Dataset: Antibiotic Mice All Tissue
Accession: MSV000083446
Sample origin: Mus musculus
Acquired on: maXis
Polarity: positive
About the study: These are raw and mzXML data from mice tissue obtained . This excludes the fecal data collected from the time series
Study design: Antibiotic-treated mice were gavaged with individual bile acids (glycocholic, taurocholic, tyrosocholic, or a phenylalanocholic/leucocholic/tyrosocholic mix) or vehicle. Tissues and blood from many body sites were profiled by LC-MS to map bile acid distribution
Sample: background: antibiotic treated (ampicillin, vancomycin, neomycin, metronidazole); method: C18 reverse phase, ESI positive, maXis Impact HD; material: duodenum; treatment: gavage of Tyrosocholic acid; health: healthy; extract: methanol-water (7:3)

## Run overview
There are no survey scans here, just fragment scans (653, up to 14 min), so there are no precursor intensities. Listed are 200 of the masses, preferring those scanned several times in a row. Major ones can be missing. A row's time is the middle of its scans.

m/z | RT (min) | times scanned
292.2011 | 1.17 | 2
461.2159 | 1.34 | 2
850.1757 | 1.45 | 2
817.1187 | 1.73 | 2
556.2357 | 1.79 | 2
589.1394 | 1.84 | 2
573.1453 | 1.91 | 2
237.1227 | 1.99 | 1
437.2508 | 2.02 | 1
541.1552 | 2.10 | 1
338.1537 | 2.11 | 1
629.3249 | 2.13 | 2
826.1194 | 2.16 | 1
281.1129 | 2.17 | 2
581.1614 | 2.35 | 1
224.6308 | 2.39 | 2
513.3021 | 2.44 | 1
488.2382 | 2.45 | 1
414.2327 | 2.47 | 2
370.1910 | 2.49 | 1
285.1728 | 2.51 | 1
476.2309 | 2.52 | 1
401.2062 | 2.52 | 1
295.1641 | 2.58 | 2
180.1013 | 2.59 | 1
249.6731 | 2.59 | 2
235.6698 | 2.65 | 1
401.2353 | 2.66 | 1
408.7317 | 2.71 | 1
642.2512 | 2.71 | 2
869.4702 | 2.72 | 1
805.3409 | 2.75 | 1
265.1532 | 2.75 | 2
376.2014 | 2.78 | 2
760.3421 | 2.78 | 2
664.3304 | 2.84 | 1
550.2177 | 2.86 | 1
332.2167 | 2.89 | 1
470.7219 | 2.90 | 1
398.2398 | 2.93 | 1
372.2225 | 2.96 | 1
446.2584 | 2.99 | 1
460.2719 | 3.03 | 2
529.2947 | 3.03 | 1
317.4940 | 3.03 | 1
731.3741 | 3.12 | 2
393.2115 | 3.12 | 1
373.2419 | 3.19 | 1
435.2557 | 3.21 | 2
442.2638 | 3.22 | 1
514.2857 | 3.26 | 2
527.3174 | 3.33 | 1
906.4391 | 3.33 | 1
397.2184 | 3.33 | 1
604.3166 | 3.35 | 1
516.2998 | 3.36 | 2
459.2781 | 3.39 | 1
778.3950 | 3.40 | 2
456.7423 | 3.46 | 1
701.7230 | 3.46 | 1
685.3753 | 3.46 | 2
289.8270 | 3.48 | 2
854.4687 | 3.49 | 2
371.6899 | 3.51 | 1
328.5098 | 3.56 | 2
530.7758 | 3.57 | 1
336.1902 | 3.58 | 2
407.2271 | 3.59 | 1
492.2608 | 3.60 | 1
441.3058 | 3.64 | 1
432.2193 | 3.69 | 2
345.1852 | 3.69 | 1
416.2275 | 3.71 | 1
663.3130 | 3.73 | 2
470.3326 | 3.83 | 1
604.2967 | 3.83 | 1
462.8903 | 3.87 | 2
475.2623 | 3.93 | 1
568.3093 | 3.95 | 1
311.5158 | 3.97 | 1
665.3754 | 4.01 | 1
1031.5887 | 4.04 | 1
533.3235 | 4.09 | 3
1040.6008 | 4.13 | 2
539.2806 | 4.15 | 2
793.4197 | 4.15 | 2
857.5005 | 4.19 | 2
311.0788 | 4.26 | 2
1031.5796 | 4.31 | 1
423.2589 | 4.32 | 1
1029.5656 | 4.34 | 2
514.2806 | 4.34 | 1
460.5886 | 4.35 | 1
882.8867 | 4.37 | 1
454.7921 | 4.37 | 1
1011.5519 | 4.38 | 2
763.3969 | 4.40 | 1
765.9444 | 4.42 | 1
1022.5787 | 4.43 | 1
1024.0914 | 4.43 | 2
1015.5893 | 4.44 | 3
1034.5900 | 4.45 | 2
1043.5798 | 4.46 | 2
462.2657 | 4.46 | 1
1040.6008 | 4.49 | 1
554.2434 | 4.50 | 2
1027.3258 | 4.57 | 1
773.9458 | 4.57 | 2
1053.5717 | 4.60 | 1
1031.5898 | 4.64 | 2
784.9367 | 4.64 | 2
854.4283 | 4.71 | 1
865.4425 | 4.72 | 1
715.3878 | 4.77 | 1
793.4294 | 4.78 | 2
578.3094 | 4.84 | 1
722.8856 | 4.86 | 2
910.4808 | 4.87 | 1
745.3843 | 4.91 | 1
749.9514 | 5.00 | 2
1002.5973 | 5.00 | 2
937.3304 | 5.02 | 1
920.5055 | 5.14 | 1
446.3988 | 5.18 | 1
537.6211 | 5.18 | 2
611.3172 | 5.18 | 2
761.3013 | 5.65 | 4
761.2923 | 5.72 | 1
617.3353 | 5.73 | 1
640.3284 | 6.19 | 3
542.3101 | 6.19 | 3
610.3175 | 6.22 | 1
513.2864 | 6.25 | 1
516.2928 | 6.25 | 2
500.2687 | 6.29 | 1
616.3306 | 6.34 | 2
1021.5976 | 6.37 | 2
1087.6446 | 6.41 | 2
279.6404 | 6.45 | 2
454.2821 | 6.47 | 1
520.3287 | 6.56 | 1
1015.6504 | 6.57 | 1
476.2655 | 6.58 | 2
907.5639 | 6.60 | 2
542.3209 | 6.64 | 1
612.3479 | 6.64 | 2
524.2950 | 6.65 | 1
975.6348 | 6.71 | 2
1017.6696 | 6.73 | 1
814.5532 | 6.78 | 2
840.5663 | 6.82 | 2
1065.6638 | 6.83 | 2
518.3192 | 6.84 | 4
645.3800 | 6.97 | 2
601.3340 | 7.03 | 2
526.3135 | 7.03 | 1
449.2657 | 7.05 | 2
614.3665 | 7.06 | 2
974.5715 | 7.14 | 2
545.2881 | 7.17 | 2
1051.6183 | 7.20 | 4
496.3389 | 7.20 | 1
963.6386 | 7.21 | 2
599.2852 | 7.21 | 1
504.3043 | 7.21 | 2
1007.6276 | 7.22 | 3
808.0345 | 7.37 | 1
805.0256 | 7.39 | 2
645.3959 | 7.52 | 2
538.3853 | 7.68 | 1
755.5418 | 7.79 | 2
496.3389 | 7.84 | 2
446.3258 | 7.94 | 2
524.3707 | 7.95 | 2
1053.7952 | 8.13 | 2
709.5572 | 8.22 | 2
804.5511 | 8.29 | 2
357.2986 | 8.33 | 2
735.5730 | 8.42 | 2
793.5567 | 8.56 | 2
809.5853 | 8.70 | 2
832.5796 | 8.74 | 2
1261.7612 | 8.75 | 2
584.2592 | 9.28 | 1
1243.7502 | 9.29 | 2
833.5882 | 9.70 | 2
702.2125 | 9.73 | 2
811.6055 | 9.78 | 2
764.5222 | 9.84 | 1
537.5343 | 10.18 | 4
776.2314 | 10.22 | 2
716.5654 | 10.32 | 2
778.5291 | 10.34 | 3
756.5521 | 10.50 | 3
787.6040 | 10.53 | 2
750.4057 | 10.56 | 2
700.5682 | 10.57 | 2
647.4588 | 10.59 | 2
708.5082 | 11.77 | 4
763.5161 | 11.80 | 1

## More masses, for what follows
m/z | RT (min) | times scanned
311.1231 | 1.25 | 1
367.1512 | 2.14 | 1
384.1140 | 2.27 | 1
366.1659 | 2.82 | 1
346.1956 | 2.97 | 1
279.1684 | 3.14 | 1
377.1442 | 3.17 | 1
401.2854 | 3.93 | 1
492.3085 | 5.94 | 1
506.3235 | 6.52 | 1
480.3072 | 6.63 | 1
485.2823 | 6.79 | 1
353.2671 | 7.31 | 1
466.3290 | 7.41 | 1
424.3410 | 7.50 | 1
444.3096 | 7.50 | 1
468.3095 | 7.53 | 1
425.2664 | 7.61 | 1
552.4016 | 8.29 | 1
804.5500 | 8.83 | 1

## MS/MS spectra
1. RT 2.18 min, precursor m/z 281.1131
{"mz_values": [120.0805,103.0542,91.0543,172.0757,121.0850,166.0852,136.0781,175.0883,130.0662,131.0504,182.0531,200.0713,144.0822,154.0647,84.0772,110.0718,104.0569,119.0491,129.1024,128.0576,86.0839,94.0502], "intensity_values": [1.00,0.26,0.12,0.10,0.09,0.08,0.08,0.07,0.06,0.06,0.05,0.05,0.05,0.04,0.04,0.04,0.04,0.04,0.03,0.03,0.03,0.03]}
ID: [M+H]+ of C13H16N2O5: Asp-Phe, NC(CC(=O)O)C(=O)NC(Cc1ccccc1)C(=O)O, or an isomer much like it. Estimated probability 0.95. Class: Carboxylic acids and derivatives.
Peak assignments: 91.0543 C7H7+; 103.0542 C8H7+; 120.0805 C8H10N+; 154.0647 C11H8N+; 166.0852 C9H12NO2+; 172.0757 C11H10NO+; 200.0713 C12H10NO2+

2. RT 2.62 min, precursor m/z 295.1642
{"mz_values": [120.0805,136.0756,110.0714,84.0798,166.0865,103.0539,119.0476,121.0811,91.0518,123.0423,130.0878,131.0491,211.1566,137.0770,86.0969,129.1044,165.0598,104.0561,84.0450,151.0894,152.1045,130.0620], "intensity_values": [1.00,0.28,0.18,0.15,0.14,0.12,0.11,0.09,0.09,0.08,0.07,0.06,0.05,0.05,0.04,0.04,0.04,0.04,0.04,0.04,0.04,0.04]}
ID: Likely H-Leu-Tyr-OH, CC(C)CC(N)C(=O)NC(Cc1ccc(O)cc1)C(=O)O or a close isomer (C15H22N2O4, [M+H]+). Estimated probability 0.74. Class: Carboxylic acids and derivatives.
Peak assignments: 84.0798 C5H10N+; 86.0969 C5H12N+; 103.0539 C8H7+; 119.0476 C8H7O+; 120.0805 C8H10N+; 131.0491 C9H7O+; 136.0756 C8H10NO+; 166.0865 C9H12NO2+
Possible structures for C15H22N2O4 [M+H]+ (probability): H-Leu-Tyr-OH, CC(C)CC(N)C(=O)NC(Cc1ccc(O)cc1)C(=O)O: 11%; 2-(6-aminohexanoylamino)-3-(4-hydroxyphenyl)propanoic acid, NCCCCCC(=O)NC(Cc1ccc(O)cc1)C(=O)O: 5%; not listed: 84%

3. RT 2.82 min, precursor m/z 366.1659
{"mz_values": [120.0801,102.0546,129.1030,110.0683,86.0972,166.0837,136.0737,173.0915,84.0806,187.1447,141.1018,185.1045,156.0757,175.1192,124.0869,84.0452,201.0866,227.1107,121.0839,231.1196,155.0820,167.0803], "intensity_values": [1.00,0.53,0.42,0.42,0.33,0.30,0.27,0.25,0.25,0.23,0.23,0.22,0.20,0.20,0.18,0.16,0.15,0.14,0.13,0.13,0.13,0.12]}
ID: Tentatively Ala-Phe-Glu, CC(N)C(=O)NC(Cc1ccccc1)C(=O)NC(CCC(=O)O)C(=O)O or a related isomer (C17H23N3O6, [M+H]+). A better scan would help confirm this. Estimated probability 0.51.
Peak assignments: 84.0452 C4H6NO+; 84.0806 C5H10N+; 86.0972 C5H12N+; 102.0546 C4H8NO2+; 120.0801 C8H10N+; 124.0869 C6H10N3+; 141.1018 C7H13N2O+; 155.0820 C7H11N2O2+; 156.0757 C6H10N3O2+; 167.0803 C8H11N2O2+; 173.0915 C7H13N2O3+; 187.1447 C9H19N2O2+; 201.0866 C8H13N2O4+

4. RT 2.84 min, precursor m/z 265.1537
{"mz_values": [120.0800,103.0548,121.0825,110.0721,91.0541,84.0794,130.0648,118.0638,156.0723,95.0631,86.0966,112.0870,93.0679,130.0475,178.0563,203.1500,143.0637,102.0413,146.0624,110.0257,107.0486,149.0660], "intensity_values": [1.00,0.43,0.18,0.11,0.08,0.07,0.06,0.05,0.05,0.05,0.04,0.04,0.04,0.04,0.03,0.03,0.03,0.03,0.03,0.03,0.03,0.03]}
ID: Tentatively Phenylalanylvaline, CC(C)C(NC(=O)C(N)Cc1ccccc1)C(=O)O or a related isomer (C14H20N2O3, [M+H]+). Estimated probability 0.63. Class: Carboxylic acids and derivatives.
Peak assignments: 84.0794 C5H10N+; 86.0966 C5H12N+; 91.0541 C7H7+; 103.0548 C8H7+; 118.0638 C8H8N+; 120.0800 C8H10N+; 130.0648 C9H8N+

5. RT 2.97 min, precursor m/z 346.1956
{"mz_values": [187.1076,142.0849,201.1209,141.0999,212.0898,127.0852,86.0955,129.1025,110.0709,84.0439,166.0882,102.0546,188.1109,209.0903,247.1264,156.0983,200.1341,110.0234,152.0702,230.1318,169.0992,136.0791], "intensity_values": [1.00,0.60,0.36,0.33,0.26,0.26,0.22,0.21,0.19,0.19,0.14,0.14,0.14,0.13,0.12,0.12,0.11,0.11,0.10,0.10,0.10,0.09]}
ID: Tentatively Asp-Leu-Val, CC(C)CC(NC(=O)C(N)CC(=O)O)C(=O)NC(C(=O)O)C(C)C or a related isomer (C15H27N3O6, [M+H]+). Estimated probability 0.51.
Peak assignments: 84.0439 C4H6NO+; 86.0955 C5H12N+; 102.0546 C4H8NO2+; 110.0234 C5H4NO2+; 110.0709 C5H8N3+; 127.0852 C6H11N2O+; 142.0849 C7H12NO2+; 152.0702 C8H10NO2+; 169.0992 C13H13+; 187.1076 C8H15N2O3+; 212.0898 C10H14NO4+; 247.1264 C10H19N2O5+ (C5H9NO lost)
Possible structures for C15H27N3O6 [M+H]+ (probability): Leu-Asp-Val, CC(C)CC(N)C(=O)NC(CC(=O)O)C(=O)NC(C(=O)O)C(C)C: 5%; CC(C)CC(NC(=O)C(N)CC(=O)NC(C(=O)O)C(C)C)C(=O)O (in silico): 5%; Asp-Leu-Val, CC(C)CC(NC(=O)C(N)CC(=O)O)C(=O)NC(C(=O)O)C(C)C: 5%; Asp-Ile-Val, CCC(C)C(NC(=O)C(N)CC(=O)O)C(=O)NC(C(=O)O)C(C)C: 4%; CCC(C)C(NC(=O)C(N)CC(=O)NC(C(=O)O)C(C)C)C(=O)O (in silico): 3%; not listed: 78%

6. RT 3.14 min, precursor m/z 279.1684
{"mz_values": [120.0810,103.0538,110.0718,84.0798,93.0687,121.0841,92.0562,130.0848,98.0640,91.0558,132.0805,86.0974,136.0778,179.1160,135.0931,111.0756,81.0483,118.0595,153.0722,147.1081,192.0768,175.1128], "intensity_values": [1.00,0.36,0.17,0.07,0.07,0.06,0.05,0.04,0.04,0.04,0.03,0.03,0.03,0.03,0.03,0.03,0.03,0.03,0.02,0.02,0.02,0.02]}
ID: Tentatively 2-[[(2S)-2-amino-3-phenylpropanoyl]amino]hexanoic acid, CCCCC(NC(=O)C(N)Cc1ccccc1)C(=O)O or a related isomer (C15H22N2O3, [M+H]+). Estimated probability 0.52. Class: Carboxylic acids and derivatives.
Peak assignments: 84.0798 C5H10N+; 93.0687 C7H9+; 103.0538 C8H7+; 120.0810 C8H10N+; 130.0848 C6H12NO2+

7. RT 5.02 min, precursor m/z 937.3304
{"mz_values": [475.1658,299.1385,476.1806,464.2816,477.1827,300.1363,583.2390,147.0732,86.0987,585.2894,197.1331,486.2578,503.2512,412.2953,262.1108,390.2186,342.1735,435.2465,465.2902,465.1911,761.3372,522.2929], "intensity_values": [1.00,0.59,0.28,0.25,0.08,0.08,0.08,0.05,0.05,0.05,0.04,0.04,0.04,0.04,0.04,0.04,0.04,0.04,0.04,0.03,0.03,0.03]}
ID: Tentatively Bilirubin diglucuronide, C=CC1=C(C)C(=Cc2[nH]c(Cc3[nH]c(C=C4NC(=O)C(C)=C4C=C)c(C)c3CCC(=O)OC3OC(C(=O)O)C(O)C(O)C3O)c(CCC(=O)OC3OC(C(=O)O)C(O)C(O)C3O)c2C)NC1=O or a related isomer (C45H52N4O18, [M+H]+). Estimated probability 0.52. Class: Tetrapyrroles and derivatives.
Peak assignments: 197.1331 C15H17+; 299.1385 C17H19N2O3+; 300.1363 C21H18NO+; 486.2578 C26H36N3O6+
Possible structures for C45H52N4O18 [M+H]+ (probability): Bilirubin diglucuronide, C=CC1=C(C)C(=Cc2[nH]c(Cc3[nH]c(C=C4NC(=O)C(C)=C4C=C)c(C)c3CCC(=O)OC3OC(C(=O)O)C(O)C(O)C3O)c(CCC(=O)OC3OC(C(=O)O)C(O)C(O)C3O)c2C)NC1=O: 30%; C=CC1=C(C)C(OC(=O)C2OC(O)C(O)C(O)C2O)=NC1=Cc1[nH]c(Cc2[nH]c(C=C3N=C(OC(=O)C4OC(O)C(O)C(O)C4O)C(C=C)=C3C)c(C)c2CCC(=O)O)c(CCC(=O)O)c1C: 4%; not listed: 66%

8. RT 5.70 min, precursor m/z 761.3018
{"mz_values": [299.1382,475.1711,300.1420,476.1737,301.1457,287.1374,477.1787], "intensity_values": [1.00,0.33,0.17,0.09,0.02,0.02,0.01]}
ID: Tentatively Bilirubin glucuronide, C=CC1=C(C)C(=Cc2[nH]c(Cc3[nH]c(C=C4NC(=O)C(C)=C4C=C)c(C)c3CCC(=O)O)c(CCC(=O)OC3OC(C(=O)O)C(O)C(O)C3O)c2C)NC1=O or a related isomer (C39H44N4O12, [M+H]+). Estimated probability 0.53. Class: Tetrapyrroles and derivatives.
Peak assignments: 299.1382 C17H19N2O3+
Possible structures for C39H44N4O12 [M+H]+ (probability): Bilirubin glucuronide, C=CC1=C(C)C(=Cc2[nH]c(Cc3[nH]c(C=C4NC(=O)C(C)=C4C=C)c(C)c3CCC(=O)O)c(CCC(=O)OC3OC(C(=O)O)C(O)C(O)C3O)c2C)NC1=O: 23%; mono(glucosyluronic acid)bilirubin, C=CC1=C(C)C(=Cc2[nH]c(Cc3[nH]c(C=C4NC(=O)C(C)=C4C=C)c(C)c3CCC(=O)OC3OC(C(=O)O)C(O)C(O)C3O)c(CCC(=O)O)c2C)NC1=O: 21%; C=CC1=C(C)C(=Cc2[nH]c(Cc3[nH]c(C=C4NC(=O)C(C)=C4C=C)c(C)c3CCC(=O)O)c(CCC(=O)OC3C(O)C(O)OC(C(=O)O)C3O)c2C)NC1=O: 3%; C=CC1=C(C)C(=Cc2[nH]c(Cc3[nH]c(C=C4NC(=O)C(C)=C4C=C)c(C)c3CCC(=O)O)c(CCC(=O)OC3C(O)OC(C(=O)O)C(O)C3O)c2C)NC1=O: 3%; not listed: 50%

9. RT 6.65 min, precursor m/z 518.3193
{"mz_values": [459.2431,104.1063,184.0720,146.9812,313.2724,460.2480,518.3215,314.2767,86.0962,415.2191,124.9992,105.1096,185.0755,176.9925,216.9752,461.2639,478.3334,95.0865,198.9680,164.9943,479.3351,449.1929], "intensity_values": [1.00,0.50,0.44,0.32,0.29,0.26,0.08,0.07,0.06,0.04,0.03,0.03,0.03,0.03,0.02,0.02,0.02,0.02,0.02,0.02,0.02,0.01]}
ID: C24H50NO7P, [M+Na]+: LPC 16:0 or an isomer (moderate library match). Class: lysophosphatidylcholine.
Peak assignments: 86.0962 C5H12N+; 104.1063 C5H14NO+; 146.9812 C2H5NaO4P+; 176.9925 C3H7NaO5P+; 313.2724 C19H37O3+; 415.2191 C19H37NaO6P+; 459.2431 C21H41NaO7P+ (C3H9N lost); 518.3215 C24H50NNaO7P+ precursor

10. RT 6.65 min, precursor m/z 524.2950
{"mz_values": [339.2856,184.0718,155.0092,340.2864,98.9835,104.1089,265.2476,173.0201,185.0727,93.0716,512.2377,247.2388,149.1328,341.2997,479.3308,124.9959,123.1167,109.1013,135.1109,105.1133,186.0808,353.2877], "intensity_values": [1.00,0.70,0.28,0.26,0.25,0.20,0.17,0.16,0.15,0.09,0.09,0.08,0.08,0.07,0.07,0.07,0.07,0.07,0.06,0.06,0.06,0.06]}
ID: A weak lead: LPS 18:1, C24H46NO9P, [M+H]+. Estimated probability 0.60.
Peak assignments: 98.9835 H4O4P+; 109.1013 C8H13+; 123.1167 C9H15+; 149.1328 C11H17+; 155.0092 C3H8O5P+; 173.0201 C3H10O6P+; 184.0718 C5H15NO4P+; 339.2856 C21H39O3+

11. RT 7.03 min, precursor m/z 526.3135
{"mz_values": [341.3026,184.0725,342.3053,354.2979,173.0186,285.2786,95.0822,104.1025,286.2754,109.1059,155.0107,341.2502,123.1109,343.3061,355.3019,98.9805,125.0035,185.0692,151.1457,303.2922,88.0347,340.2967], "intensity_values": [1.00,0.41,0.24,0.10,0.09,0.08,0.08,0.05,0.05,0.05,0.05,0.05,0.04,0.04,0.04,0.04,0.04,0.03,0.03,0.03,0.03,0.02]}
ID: A weak lead: LPS 18:0, C24H48NO9P, [M+H]+. Estimated probability 0.55.
Peak assignments: 155.0107 C3H8O5P+; 184.0725 C5H15NO4P+; 285.2786 C18H37O2+; 341.3026 C21H41O3+; 354.2979 C21H40NO3+

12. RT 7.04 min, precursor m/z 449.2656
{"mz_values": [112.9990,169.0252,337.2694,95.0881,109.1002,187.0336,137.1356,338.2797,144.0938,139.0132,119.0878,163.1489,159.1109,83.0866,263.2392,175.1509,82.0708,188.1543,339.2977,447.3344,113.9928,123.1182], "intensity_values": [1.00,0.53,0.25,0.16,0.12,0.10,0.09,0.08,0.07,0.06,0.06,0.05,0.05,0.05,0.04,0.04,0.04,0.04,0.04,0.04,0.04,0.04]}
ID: Tentatively CCCCCC=CCC=CCCCCCCCC(=O)OCC(O)COP(=O)(O)OC or a related isomer (C22H41O7P, [M+H]+). A better scan would help confirm this. Estimated probability 0.57.
Peak assignments: 109.1002 C8H13+; 112.9990 CH6O4P+; 169.0252 C4H10O5P+

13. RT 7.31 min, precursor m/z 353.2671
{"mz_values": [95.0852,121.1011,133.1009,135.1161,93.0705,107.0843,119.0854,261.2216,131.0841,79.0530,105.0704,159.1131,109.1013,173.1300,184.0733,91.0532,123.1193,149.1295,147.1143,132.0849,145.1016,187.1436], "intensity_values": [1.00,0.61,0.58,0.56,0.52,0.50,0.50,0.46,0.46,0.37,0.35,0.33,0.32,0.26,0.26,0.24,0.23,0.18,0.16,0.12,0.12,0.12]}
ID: A weak lead: MG 18:3, C21H36O4, [M+H]+. Estimated probability 0.55.
Peak assignments: 79.0530 C6H7+; 91.0532 C7H7+; 93.0705 C7H9+; 95.0852 C7H11+; 105.0704 C8H9+; 107.0843 C8H11+; 109.1013 C8H13+; 119.0854 C9H11+; 121.1011 C9H13+; 131.0841 C10H11+; 133.1009 C10H13+; 135.1161 C10H15+; 145.1016 C11H13+; 261.2216 C18H29O+ (C3H8O3 lost)

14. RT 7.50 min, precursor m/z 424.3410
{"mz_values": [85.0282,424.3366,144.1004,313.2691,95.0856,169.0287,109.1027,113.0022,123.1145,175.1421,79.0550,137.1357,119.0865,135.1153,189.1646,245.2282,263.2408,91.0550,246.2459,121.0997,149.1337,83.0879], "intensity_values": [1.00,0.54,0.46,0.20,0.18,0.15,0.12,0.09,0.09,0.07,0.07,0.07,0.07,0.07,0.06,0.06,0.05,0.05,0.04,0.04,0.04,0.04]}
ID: Fragments are those of a acylcarnitine. Mass fits CAR 18:2, C25H45NO4, as [M+H]+.
Peak assignments: 79.0550 C6H7+; 85.0282 C4H5O2+; 91.0550 C7H7+; 95.0856 C7H11+; 121.0997 C9H13+; 135.1153 C10H15+; 144.1004 C7H14NO2+; 424.3366 C25H46NO4+ precursor

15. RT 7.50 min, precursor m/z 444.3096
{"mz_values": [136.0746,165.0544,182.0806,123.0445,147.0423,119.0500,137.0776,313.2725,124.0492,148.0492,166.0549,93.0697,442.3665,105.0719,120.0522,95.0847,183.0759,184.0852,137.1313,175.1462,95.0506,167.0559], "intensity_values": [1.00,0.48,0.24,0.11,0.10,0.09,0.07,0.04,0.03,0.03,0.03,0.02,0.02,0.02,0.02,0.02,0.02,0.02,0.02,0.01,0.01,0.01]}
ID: C27H41NO4, seen as [M+H]+: FA 18:2 amide of tyrosine. Double-bond position and branching are not determined. Compound class: N-acyl amide.
Peak assignments: 93.0697 C7H9+; 95.0847 C7H11+; 123.0445 C7H7O2+; 136.0746 C8H10NO+; 147.0423 C9H7O2+; 165.0544 C9H9O3+; 175.1462 C13H19+; 182.0806 C9H12NO3+

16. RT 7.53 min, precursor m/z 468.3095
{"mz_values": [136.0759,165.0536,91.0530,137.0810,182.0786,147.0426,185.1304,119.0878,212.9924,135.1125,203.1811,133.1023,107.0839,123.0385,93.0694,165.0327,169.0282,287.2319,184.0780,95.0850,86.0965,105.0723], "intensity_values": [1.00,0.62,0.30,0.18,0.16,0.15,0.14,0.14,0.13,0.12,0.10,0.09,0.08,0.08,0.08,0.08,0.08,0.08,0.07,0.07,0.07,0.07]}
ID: Probably FA 20:4 amide of tyrosine, C29H41NO4, as [M+H]+. Estimated probability 0.84.
Peak assignments: 86.0965 C5H12N+; 91.0530 C7H7+; 93.0694 C7H9+; 95.0850 C7H11+; 136.0759 C8H10NO+; 147.0426 C9H7O2+; 165.0536 C9H9O3+; 185.1304 C14H17+

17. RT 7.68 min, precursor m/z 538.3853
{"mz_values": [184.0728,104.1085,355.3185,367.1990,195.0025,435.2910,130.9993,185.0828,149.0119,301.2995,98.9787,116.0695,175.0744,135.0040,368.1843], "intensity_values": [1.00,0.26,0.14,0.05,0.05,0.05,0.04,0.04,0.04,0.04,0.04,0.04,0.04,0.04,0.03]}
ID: Probably LPC 19:0, C27H56NO7P, as [M+H]+. Estimated probability 0.80.
Peak assignments: 184.0728 C5H15NO4P+; 355.3185 C22H43O3+

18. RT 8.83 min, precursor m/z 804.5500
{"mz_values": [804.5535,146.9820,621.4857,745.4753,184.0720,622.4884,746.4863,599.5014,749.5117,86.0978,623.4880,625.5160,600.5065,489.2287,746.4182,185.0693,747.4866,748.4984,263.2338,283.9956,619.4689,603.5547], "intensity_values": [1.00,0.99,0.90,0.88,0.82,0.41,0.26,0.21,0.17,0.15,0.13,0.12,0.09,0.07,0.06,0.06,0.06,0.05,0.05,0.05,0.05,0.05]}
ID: A weak lead: PC 36:4, C44H80NO8P, [M+Na]+. Estimated probability 0.59.
Peak assignments: 146.9820 C2H5NaO4P+; 263.2338 C16H32NaO+; 745.4753 C41H71NaO8P+ (C3H9N lost); 746.4863 C41H72NaO8P+•; 747.4866 C41H73NaO8P+ (C3H7N lost); 804.5535 C44H80NNaO8P+ precursor

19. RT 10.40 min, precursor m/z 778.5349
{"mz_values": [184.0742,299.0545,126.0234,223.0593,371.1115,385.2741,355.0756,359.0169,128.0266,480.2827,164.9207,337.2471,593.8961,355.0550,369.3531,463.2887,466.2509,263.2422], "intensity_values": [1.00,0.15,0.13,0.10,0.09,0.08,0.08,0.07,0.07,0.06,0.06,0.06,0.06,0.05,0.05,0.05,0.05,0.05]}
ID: PC 36:6, C44H76NO8P, [M+H]+; phosphatidylcholine by its class-specific fragments. Sum composition; the individual chains are not resolved.
Peak assignments: 223.0593 C11H11O5+; 337.2471 C17H38O4P+; 385.2741 C25H37O3+

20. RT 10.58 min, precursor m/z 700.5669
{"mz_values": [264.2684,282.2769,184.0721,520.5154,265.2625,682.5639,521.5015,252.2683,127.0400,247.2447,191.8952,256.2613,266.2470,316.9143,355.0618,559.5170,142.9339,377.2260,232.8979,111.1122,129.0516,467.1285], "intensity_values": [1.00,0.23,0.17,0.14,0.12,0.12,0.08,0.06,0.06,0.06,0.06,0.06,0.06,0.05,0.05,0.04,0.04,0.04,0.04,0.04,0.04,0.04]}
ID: Lipid: HexCer 18:1;O2/16:0 (C40H77NO8, [M+H]+). Double-bond positions are not determined.
Peak assignments: 252.2683 C17H34N+; 256.2613 C16H34NO+; 264.2684 C18H34N+; 266.2470 C17H32NO+; 282.2769 C18H36NO+; 682.5639 C40H76NO7+ (H2O lost)

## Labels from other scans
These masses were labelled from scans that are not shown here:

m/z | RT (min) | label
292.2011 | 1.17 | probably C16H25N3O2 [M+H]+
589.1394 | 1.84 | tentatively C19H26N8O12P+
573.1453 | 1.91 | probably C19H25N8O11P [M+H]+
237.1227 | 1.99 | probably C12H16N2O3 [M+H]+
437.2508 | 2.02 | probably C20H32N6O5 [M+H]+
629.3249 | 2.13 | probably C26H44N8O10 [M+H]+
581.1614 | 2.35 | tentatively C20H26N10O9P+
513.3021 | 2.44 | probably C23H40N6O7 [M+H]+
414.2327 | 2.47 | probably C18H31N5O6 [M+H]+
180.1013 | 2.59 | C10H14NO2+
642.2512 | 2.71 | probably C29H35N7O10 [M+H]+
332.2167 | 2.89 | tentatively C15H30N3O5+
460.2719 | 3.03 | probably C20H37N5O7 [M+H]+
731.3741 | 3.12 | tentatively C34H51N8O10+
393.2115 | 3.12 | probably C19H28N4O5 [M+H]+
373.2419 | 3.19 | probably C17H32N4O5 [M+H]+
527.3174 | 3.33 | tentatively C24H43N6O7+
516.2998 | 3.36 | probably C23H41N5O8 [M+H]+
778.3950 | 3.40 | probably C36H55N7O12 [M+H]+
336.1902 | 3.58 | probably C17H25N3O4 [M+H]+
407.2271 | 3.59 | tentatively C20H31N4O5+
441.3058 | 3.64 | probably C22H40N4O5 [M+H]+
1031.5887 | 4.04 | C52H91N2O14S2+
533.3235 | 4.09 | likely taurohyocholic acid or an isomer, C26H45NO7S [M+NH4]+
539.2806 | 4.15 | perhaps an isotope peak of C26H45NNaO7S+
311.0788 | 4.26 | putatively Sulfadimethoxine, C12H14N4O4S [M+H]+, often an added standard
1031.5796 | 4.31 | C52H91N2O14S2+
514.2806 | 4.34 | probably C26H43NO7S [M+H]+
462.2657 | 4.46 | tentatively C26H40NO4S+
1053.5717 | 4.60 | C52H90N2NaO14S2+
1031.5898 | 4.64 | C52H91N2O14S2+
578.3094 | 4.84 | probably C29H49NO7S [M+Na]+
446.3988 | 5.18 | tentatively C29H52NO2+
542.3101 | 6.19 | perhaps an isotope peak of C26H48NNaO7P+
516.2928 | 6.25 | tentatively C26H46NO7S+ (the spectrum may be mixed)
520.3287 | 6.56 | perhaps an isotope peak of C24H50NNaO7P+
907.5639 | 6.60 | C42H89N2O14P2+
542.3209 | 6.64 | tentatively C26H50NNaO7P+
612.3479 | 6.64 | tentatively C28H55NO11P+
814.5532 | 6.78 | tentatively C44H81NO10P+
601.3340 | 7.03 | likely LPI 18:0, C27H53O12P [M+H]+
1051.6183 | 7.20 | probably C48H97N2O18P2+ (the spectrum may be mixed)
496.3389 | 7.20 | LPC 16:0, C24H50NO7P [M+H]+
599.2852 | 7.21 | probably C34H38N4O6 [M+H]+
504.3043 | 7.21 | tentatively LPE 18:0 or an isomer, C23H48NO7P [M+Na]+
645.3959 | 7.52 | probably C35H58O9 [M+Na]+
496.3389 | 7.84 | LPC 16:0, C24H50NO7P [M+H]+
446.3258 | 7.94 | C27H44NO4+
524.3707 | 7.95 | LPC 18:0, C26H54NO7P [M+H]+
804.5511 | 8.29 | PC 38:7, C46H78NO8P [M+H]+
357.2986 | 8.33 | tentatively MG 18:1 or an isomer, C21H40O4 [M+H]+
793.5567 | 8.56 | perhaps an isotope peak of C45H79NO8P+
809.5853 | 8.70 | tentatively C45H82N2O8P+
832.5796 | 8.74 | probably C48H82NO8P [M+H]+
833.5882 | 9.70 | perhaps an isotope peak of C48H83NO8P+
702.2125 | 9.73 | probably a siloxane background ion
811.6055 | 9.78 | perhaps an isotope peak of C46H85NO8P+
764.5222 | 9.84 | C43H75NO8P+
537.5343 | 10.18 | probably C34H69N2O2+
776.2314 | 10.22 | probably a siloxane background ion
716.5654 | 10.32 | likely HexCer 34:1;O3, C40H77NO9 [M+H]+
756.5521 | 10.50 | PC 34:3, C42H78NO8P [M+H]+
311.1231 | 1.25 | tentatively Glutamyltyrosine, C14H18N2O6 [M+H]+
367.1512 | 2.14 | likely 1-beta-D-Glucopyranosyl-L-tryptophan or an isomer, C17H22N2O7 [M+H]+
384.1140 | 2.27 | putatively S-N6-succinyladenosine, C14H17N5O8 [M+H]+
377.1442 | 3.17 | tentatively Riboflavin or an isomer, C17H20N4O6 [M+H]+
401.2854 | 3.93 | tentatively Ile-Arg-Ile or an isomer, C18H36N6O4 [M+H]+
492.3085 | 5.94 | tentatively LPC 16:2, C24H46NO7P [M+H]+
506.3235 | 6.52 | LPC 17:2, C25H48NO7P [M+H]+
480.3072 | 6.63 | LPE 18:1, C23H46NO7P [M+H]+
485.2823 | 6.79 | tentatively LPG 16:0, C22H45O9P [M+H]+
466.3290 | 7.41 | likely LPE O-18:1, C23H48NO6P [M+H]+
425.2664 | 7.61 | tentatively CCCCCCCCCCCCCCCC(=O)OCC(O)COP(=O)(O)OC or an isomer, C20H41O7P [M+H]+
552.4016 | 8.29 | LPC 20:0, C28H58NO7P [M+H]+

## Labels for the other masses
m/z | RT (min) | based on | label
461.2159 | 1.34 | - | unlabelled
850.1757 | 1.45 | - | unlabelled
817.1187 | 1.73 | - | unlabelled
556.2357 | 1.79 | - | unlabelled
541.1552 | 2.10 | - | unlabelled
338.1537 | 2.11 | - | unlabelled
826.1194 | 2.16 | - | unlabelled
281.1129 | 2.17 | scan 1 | Asp-Phe or an isomer, C13H16N2O5 [M+H]+
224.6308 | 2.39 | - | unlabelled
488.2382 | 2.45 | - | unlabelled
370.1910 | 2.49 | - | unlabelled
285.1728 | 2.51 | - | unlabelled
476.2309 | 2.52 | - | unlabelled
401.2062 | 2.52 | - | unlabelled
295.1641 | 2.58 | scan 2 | likely H-Leu-Tyr-OH or an isomer, C15H22N2O4 [M+H]+
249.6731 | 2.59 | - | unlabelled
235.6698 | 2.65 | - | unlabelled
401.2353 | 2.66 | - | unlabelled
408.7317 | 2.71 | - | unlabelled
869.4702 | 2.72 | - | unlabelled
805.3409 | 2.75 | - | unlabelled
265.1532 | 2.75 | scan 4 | tentatively Phenylalanylvaline or an isomer, C14H20N2O3 [M+H]+
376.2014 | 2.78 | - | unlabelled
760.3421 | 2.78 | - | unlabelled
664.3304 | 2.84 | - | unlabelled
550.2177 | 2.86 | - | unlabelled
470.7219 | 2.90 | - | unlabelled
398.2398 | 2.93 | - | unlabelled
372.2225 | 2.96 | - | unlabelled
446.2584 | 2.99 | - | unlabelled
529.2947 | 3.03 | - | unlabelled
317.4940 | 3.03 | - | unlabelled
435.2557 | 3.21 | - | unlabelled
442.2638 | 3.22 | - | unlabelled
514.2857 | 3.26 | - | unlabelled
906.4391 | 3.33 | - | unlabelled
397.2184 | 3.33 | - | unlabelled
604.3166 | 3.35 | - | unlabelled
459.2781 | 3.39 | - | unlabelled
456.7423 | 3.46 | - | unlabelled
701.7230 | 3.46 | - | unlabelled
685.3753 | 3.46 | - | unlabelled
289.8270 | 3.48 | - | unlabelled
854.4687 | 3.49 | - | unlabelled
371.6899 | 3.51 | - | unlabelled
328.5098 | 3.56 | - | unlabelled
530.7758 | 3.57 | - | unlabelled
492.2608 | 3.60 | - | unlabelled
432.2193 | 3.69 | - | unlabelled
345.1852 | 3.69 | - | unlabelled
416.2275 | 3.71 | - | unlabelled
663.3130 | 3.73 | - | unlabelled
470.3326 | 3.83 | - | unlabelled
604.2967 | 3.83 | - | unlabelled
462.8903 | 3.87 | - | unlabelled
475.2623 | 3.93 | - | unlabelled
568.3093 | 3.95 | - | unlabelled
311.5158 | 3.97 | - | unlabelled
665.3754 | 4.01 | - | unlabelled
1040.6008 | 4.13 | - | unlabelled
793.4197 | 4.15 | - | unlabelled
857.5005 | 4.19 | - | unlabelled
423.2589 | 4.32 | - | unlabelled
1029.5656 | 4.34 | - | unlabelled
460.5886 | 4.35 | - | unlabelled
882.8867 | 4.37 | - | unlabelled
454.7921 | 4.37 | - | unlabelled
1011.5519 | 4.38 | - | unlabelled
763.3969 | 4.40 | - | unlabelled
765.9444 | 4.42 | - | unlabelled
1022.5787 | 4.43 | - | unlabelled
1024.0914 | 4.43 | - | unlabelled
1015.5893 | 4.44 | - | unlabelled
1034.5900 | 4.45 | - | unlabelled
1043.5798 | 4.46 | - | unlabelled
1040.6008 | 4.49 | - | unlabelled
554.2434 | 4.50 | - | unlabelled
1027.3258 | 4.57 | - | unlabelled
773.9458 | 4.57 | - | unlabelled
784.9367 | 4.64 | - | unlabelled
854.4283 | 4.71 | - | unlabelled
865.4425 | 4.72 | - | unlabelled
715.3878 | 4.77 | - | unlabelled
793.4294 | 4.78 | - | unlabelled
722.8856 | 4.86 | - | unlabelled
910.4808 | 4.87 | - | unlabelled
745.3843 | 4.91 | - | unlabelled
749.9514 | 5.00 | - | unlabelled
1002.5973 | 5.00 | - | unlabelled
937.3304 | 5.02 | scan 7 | tentatively Bilirubin diglucuronide or an isomer, C45H52N4O18 [M+H]+
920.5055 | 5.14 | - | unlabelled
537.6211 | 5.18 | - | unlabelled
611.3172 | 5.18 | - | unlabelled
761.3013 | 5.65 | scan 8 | tentatively Bilirubin glucuronide or an isomer, C39H44N4O12 [M+H]+
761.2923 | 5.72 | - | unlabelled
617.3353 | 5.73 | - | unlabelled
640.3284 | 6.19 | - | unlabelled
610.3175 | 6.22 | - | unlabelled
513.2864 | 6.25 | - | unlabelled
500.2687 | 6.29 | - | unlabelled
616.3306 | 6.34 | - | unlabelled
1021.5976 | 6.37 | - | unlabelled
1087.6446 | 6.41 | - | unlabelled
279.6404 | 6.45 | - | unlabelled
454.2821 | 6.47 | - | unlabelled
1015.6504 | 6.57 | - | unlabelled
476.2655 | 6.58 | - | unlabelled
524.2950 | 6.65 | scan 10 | tentatively LPS 18:1, C24H46NO9P [M+H]+
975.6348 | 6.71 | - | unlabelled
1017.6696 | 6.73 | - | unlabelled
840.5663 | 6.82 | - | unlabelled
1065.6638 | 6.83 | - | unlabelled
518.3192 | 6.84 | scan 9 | tentatively LPC 16:0 or an isomer, C24H50NO7P [M+Na]+
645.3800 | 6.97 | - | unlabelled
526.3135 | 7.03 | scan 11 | tentatively LPS 18:0, C24H48NO9P [M+H]+
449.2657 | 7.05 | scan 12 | tentatively CCCCCC=CCC=CCCCCCCCC(=O)OCC(O)COP(=O)(O)OC or an isomer, C22H41O7P [M+H]+
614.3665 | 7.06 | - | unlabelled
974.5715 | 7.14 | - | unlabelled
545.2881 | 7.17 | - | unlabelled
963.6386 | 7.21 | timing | probably [2M+H]+ of the molecule that gives 504.3043 (tentatively LPE 18:0 or an isomer)
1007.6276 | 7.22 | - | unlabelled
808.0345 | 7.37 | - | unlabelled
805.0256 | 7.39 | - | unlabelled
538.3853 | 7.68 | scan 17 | likely LPC 19:0, C27H56NO7P [M+H]+
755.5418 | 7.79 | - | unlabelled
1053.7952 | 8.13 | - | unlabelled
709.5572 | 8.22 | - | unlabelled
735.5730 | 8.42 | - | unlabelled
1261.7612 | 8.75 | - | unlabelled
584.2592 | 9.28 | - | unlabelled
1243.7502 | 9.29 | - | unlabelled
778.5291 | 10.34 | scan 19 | PC 36:6, C44H76NO8P [M+H]+
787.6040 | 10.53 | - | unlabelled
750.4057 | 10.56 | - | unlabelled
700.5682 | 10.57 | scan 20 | HexCer 18:1;O2/16:0, C40H77NO8 [M+H]+
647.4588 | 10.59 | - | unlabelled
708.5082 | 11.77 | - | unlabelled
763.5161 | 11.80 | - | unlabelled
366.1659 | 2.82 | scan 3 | tentatively Ala-Phe-Glu or an isomer, C17H23N3O6 [M+H]+
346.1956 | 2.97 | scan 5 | tentatively Asp-Leu-Val or an isomer, C15H27N3O6 [M+H]+
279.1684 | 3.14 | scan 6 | tentatively 2-[[(2S)-2-amino-3-phenylpropanoyl]amino]hexanoic acid or an isomer, C15H22N2O3 [M+H]+
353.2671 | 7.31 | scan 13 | tentatively MG 18:3, C21H36O4 [M+H]+
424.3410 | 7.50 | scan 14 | CAR 18:2, C25H45NO4 [M+H]+
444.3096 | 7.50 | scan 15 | putatively FA 18:2 amide of tyrosine, C27H41NO4 [M+H]+
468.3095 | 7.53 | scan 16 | likely FA 20:4 amide of tyrosine, C29H41NO4 [M+H]+
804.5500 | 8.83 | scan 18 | tentatively PC 36:4, C44H80NO8P [M+Na]+

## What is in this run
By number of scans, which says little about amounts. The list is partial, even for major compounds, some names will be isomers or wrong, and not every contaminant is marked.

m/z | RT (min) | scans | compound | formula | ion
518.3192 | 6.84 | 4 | tentatively LPC 16:0 or an isomer | C24H50NO7P | [M+Na]+
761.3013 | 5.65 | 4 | tentatively Bilirubin glucuronide or an isomer | C39H44N4O12 | [M+H]+
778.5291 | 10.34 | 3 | PC 36:6 | C44H76NO8P | [M+H]+
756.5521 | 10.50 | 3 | PC 34:3 | C42H78NO8P | [M+H]+
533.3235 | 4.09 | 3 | likely taurohyocholic acid or an isomer | C26H45NO7S | [M+NH4]+
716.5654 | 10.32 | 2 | likely HexCer 34:1;O3 | C40H77NO9 | [M+H]+
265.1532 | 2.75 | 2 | tentatively Phenylalanylvaline or an isomer | C14H20N2O3 | [M+H]+
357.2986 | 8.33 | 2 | tentatively MG 18:1 or an isomer | C21H40O4 | [M+H]+
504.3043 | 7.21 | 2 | tentatively LPE 18:0 or an isomer | C23H48NO7P | [M+Na]+
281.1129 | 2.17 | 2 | Asp-Phe or an isomer | C13H16N2O5 | [M+H]+
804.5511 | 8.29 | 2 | PC 38:7 | C46H78NO8P | [M+H]+
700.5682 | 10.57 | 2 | HexCer 18:1;O2/16:0 | C40H77NO8 | [M+H]+
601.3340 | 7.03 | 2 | likely LPI 18:0 | C27H53O12P | [M+H]+
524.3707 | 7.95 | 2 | LPC 18:0 | C26H54NO7P | [M+H]+
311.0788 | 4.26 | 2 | putatively Sulfadimethoxine, often an added standard | C12H14N4O4S | [M+H]+
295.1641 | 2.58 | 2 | likely H-Leu-Tyr-OH or an isomer | C15H22N2O4 | [M+H]+
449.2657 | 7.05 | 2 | tentatively CCCCCC=CCC=CCCCCCCCC(=O)OCC(O)COP(=O)(O)OC or an isomer | C22H41O7P | [M+H]+
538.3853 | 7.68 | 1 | likely LPC 19:0 | C27H56NO7P | [M+H]+
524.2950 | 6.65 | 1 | tentatively LPS 18:1 | C24H46NO9P | [M+H]+
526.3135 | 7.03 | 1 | tentatively LPS 18:0 | C24H48NO9P | [M+H]+
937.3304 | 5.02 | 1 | tentatively Bilirubin diglucuronide or an isomer | C45H52N4O18 | [M+H]+
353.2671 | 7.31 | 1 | tentatively MG 18:3 | C21H36O4 | [M+H]+
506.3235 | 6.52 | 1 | LPC 17:2 | C25H48NO7P | [M+H]+
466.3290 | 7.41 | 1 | likely LPE O-18:1 | C23H48NO6P | [M+H]+
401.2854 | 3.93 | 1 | tentatively Ile-Arg-Ile or an isomer | C18H36N6O4 | [M+H]+
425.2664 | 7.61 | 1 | tentatively CCCCCCCCCCCCCCCC(=O)OCC(O)COP(=O)(O)OC or an isomer | C20H41O7P | [M+H]+
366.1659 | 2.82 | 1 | tentatively Ala-Phe-Glu or an isomer | C17H23N3O6 | [M+H]+
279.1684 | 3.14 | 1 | tentatively 2-[[(2S)-2-amino-3-phenylpropanoyl]amino]hexanoic acid or an isomer | C15H22N2O3 | [M+H]+
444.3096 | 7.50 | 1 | putatively FA 18:2 amide of tyrosine | C27H41NO4 | [M+H]+
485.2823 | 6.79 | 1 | tentatively LPG 16:0 | C22H45O9P | [M+H]+
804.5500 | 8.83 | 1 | tentatively PC 36:4 | C44H80NO8P | [M+Na]+
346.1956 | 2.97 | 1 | tentatively Asp-Leu-Val or an isomer | C15H27N3O6 | [M+H]+
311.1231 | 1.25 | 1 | tentatively Glutamyltyrosine | C14H18N2O6 | [M+H]+
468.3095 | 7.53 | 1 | likely FA 20:4 amide of tyrosine | C29H41NO4 | [M+H]+
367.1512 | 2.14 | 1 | likely 1-beta-D-Glucopyranosyl-L-tryptophan or an isomer | C17H22N2O7 | [M+H]+
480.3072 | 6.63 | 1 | LPE 18:1 | C23H46NO7P | [M+H]+
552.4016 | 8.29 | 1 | LPC 20:0 | C28H58NO7P | [M+H]+
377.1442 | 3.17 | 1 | tentatively Riboflavin or an isomer | C17H20N4O6 | [M+H]+
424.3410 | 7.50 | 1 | CAR 18:2 | C25H45NO4 | [M+H]+
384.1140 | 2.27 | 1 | putatively S-N6-succinyladenosine | C14H17N5O8 | [M+H]+
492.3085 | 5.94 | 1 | tentatively LPC 16:2 | C24H46NO7P | [M+H]+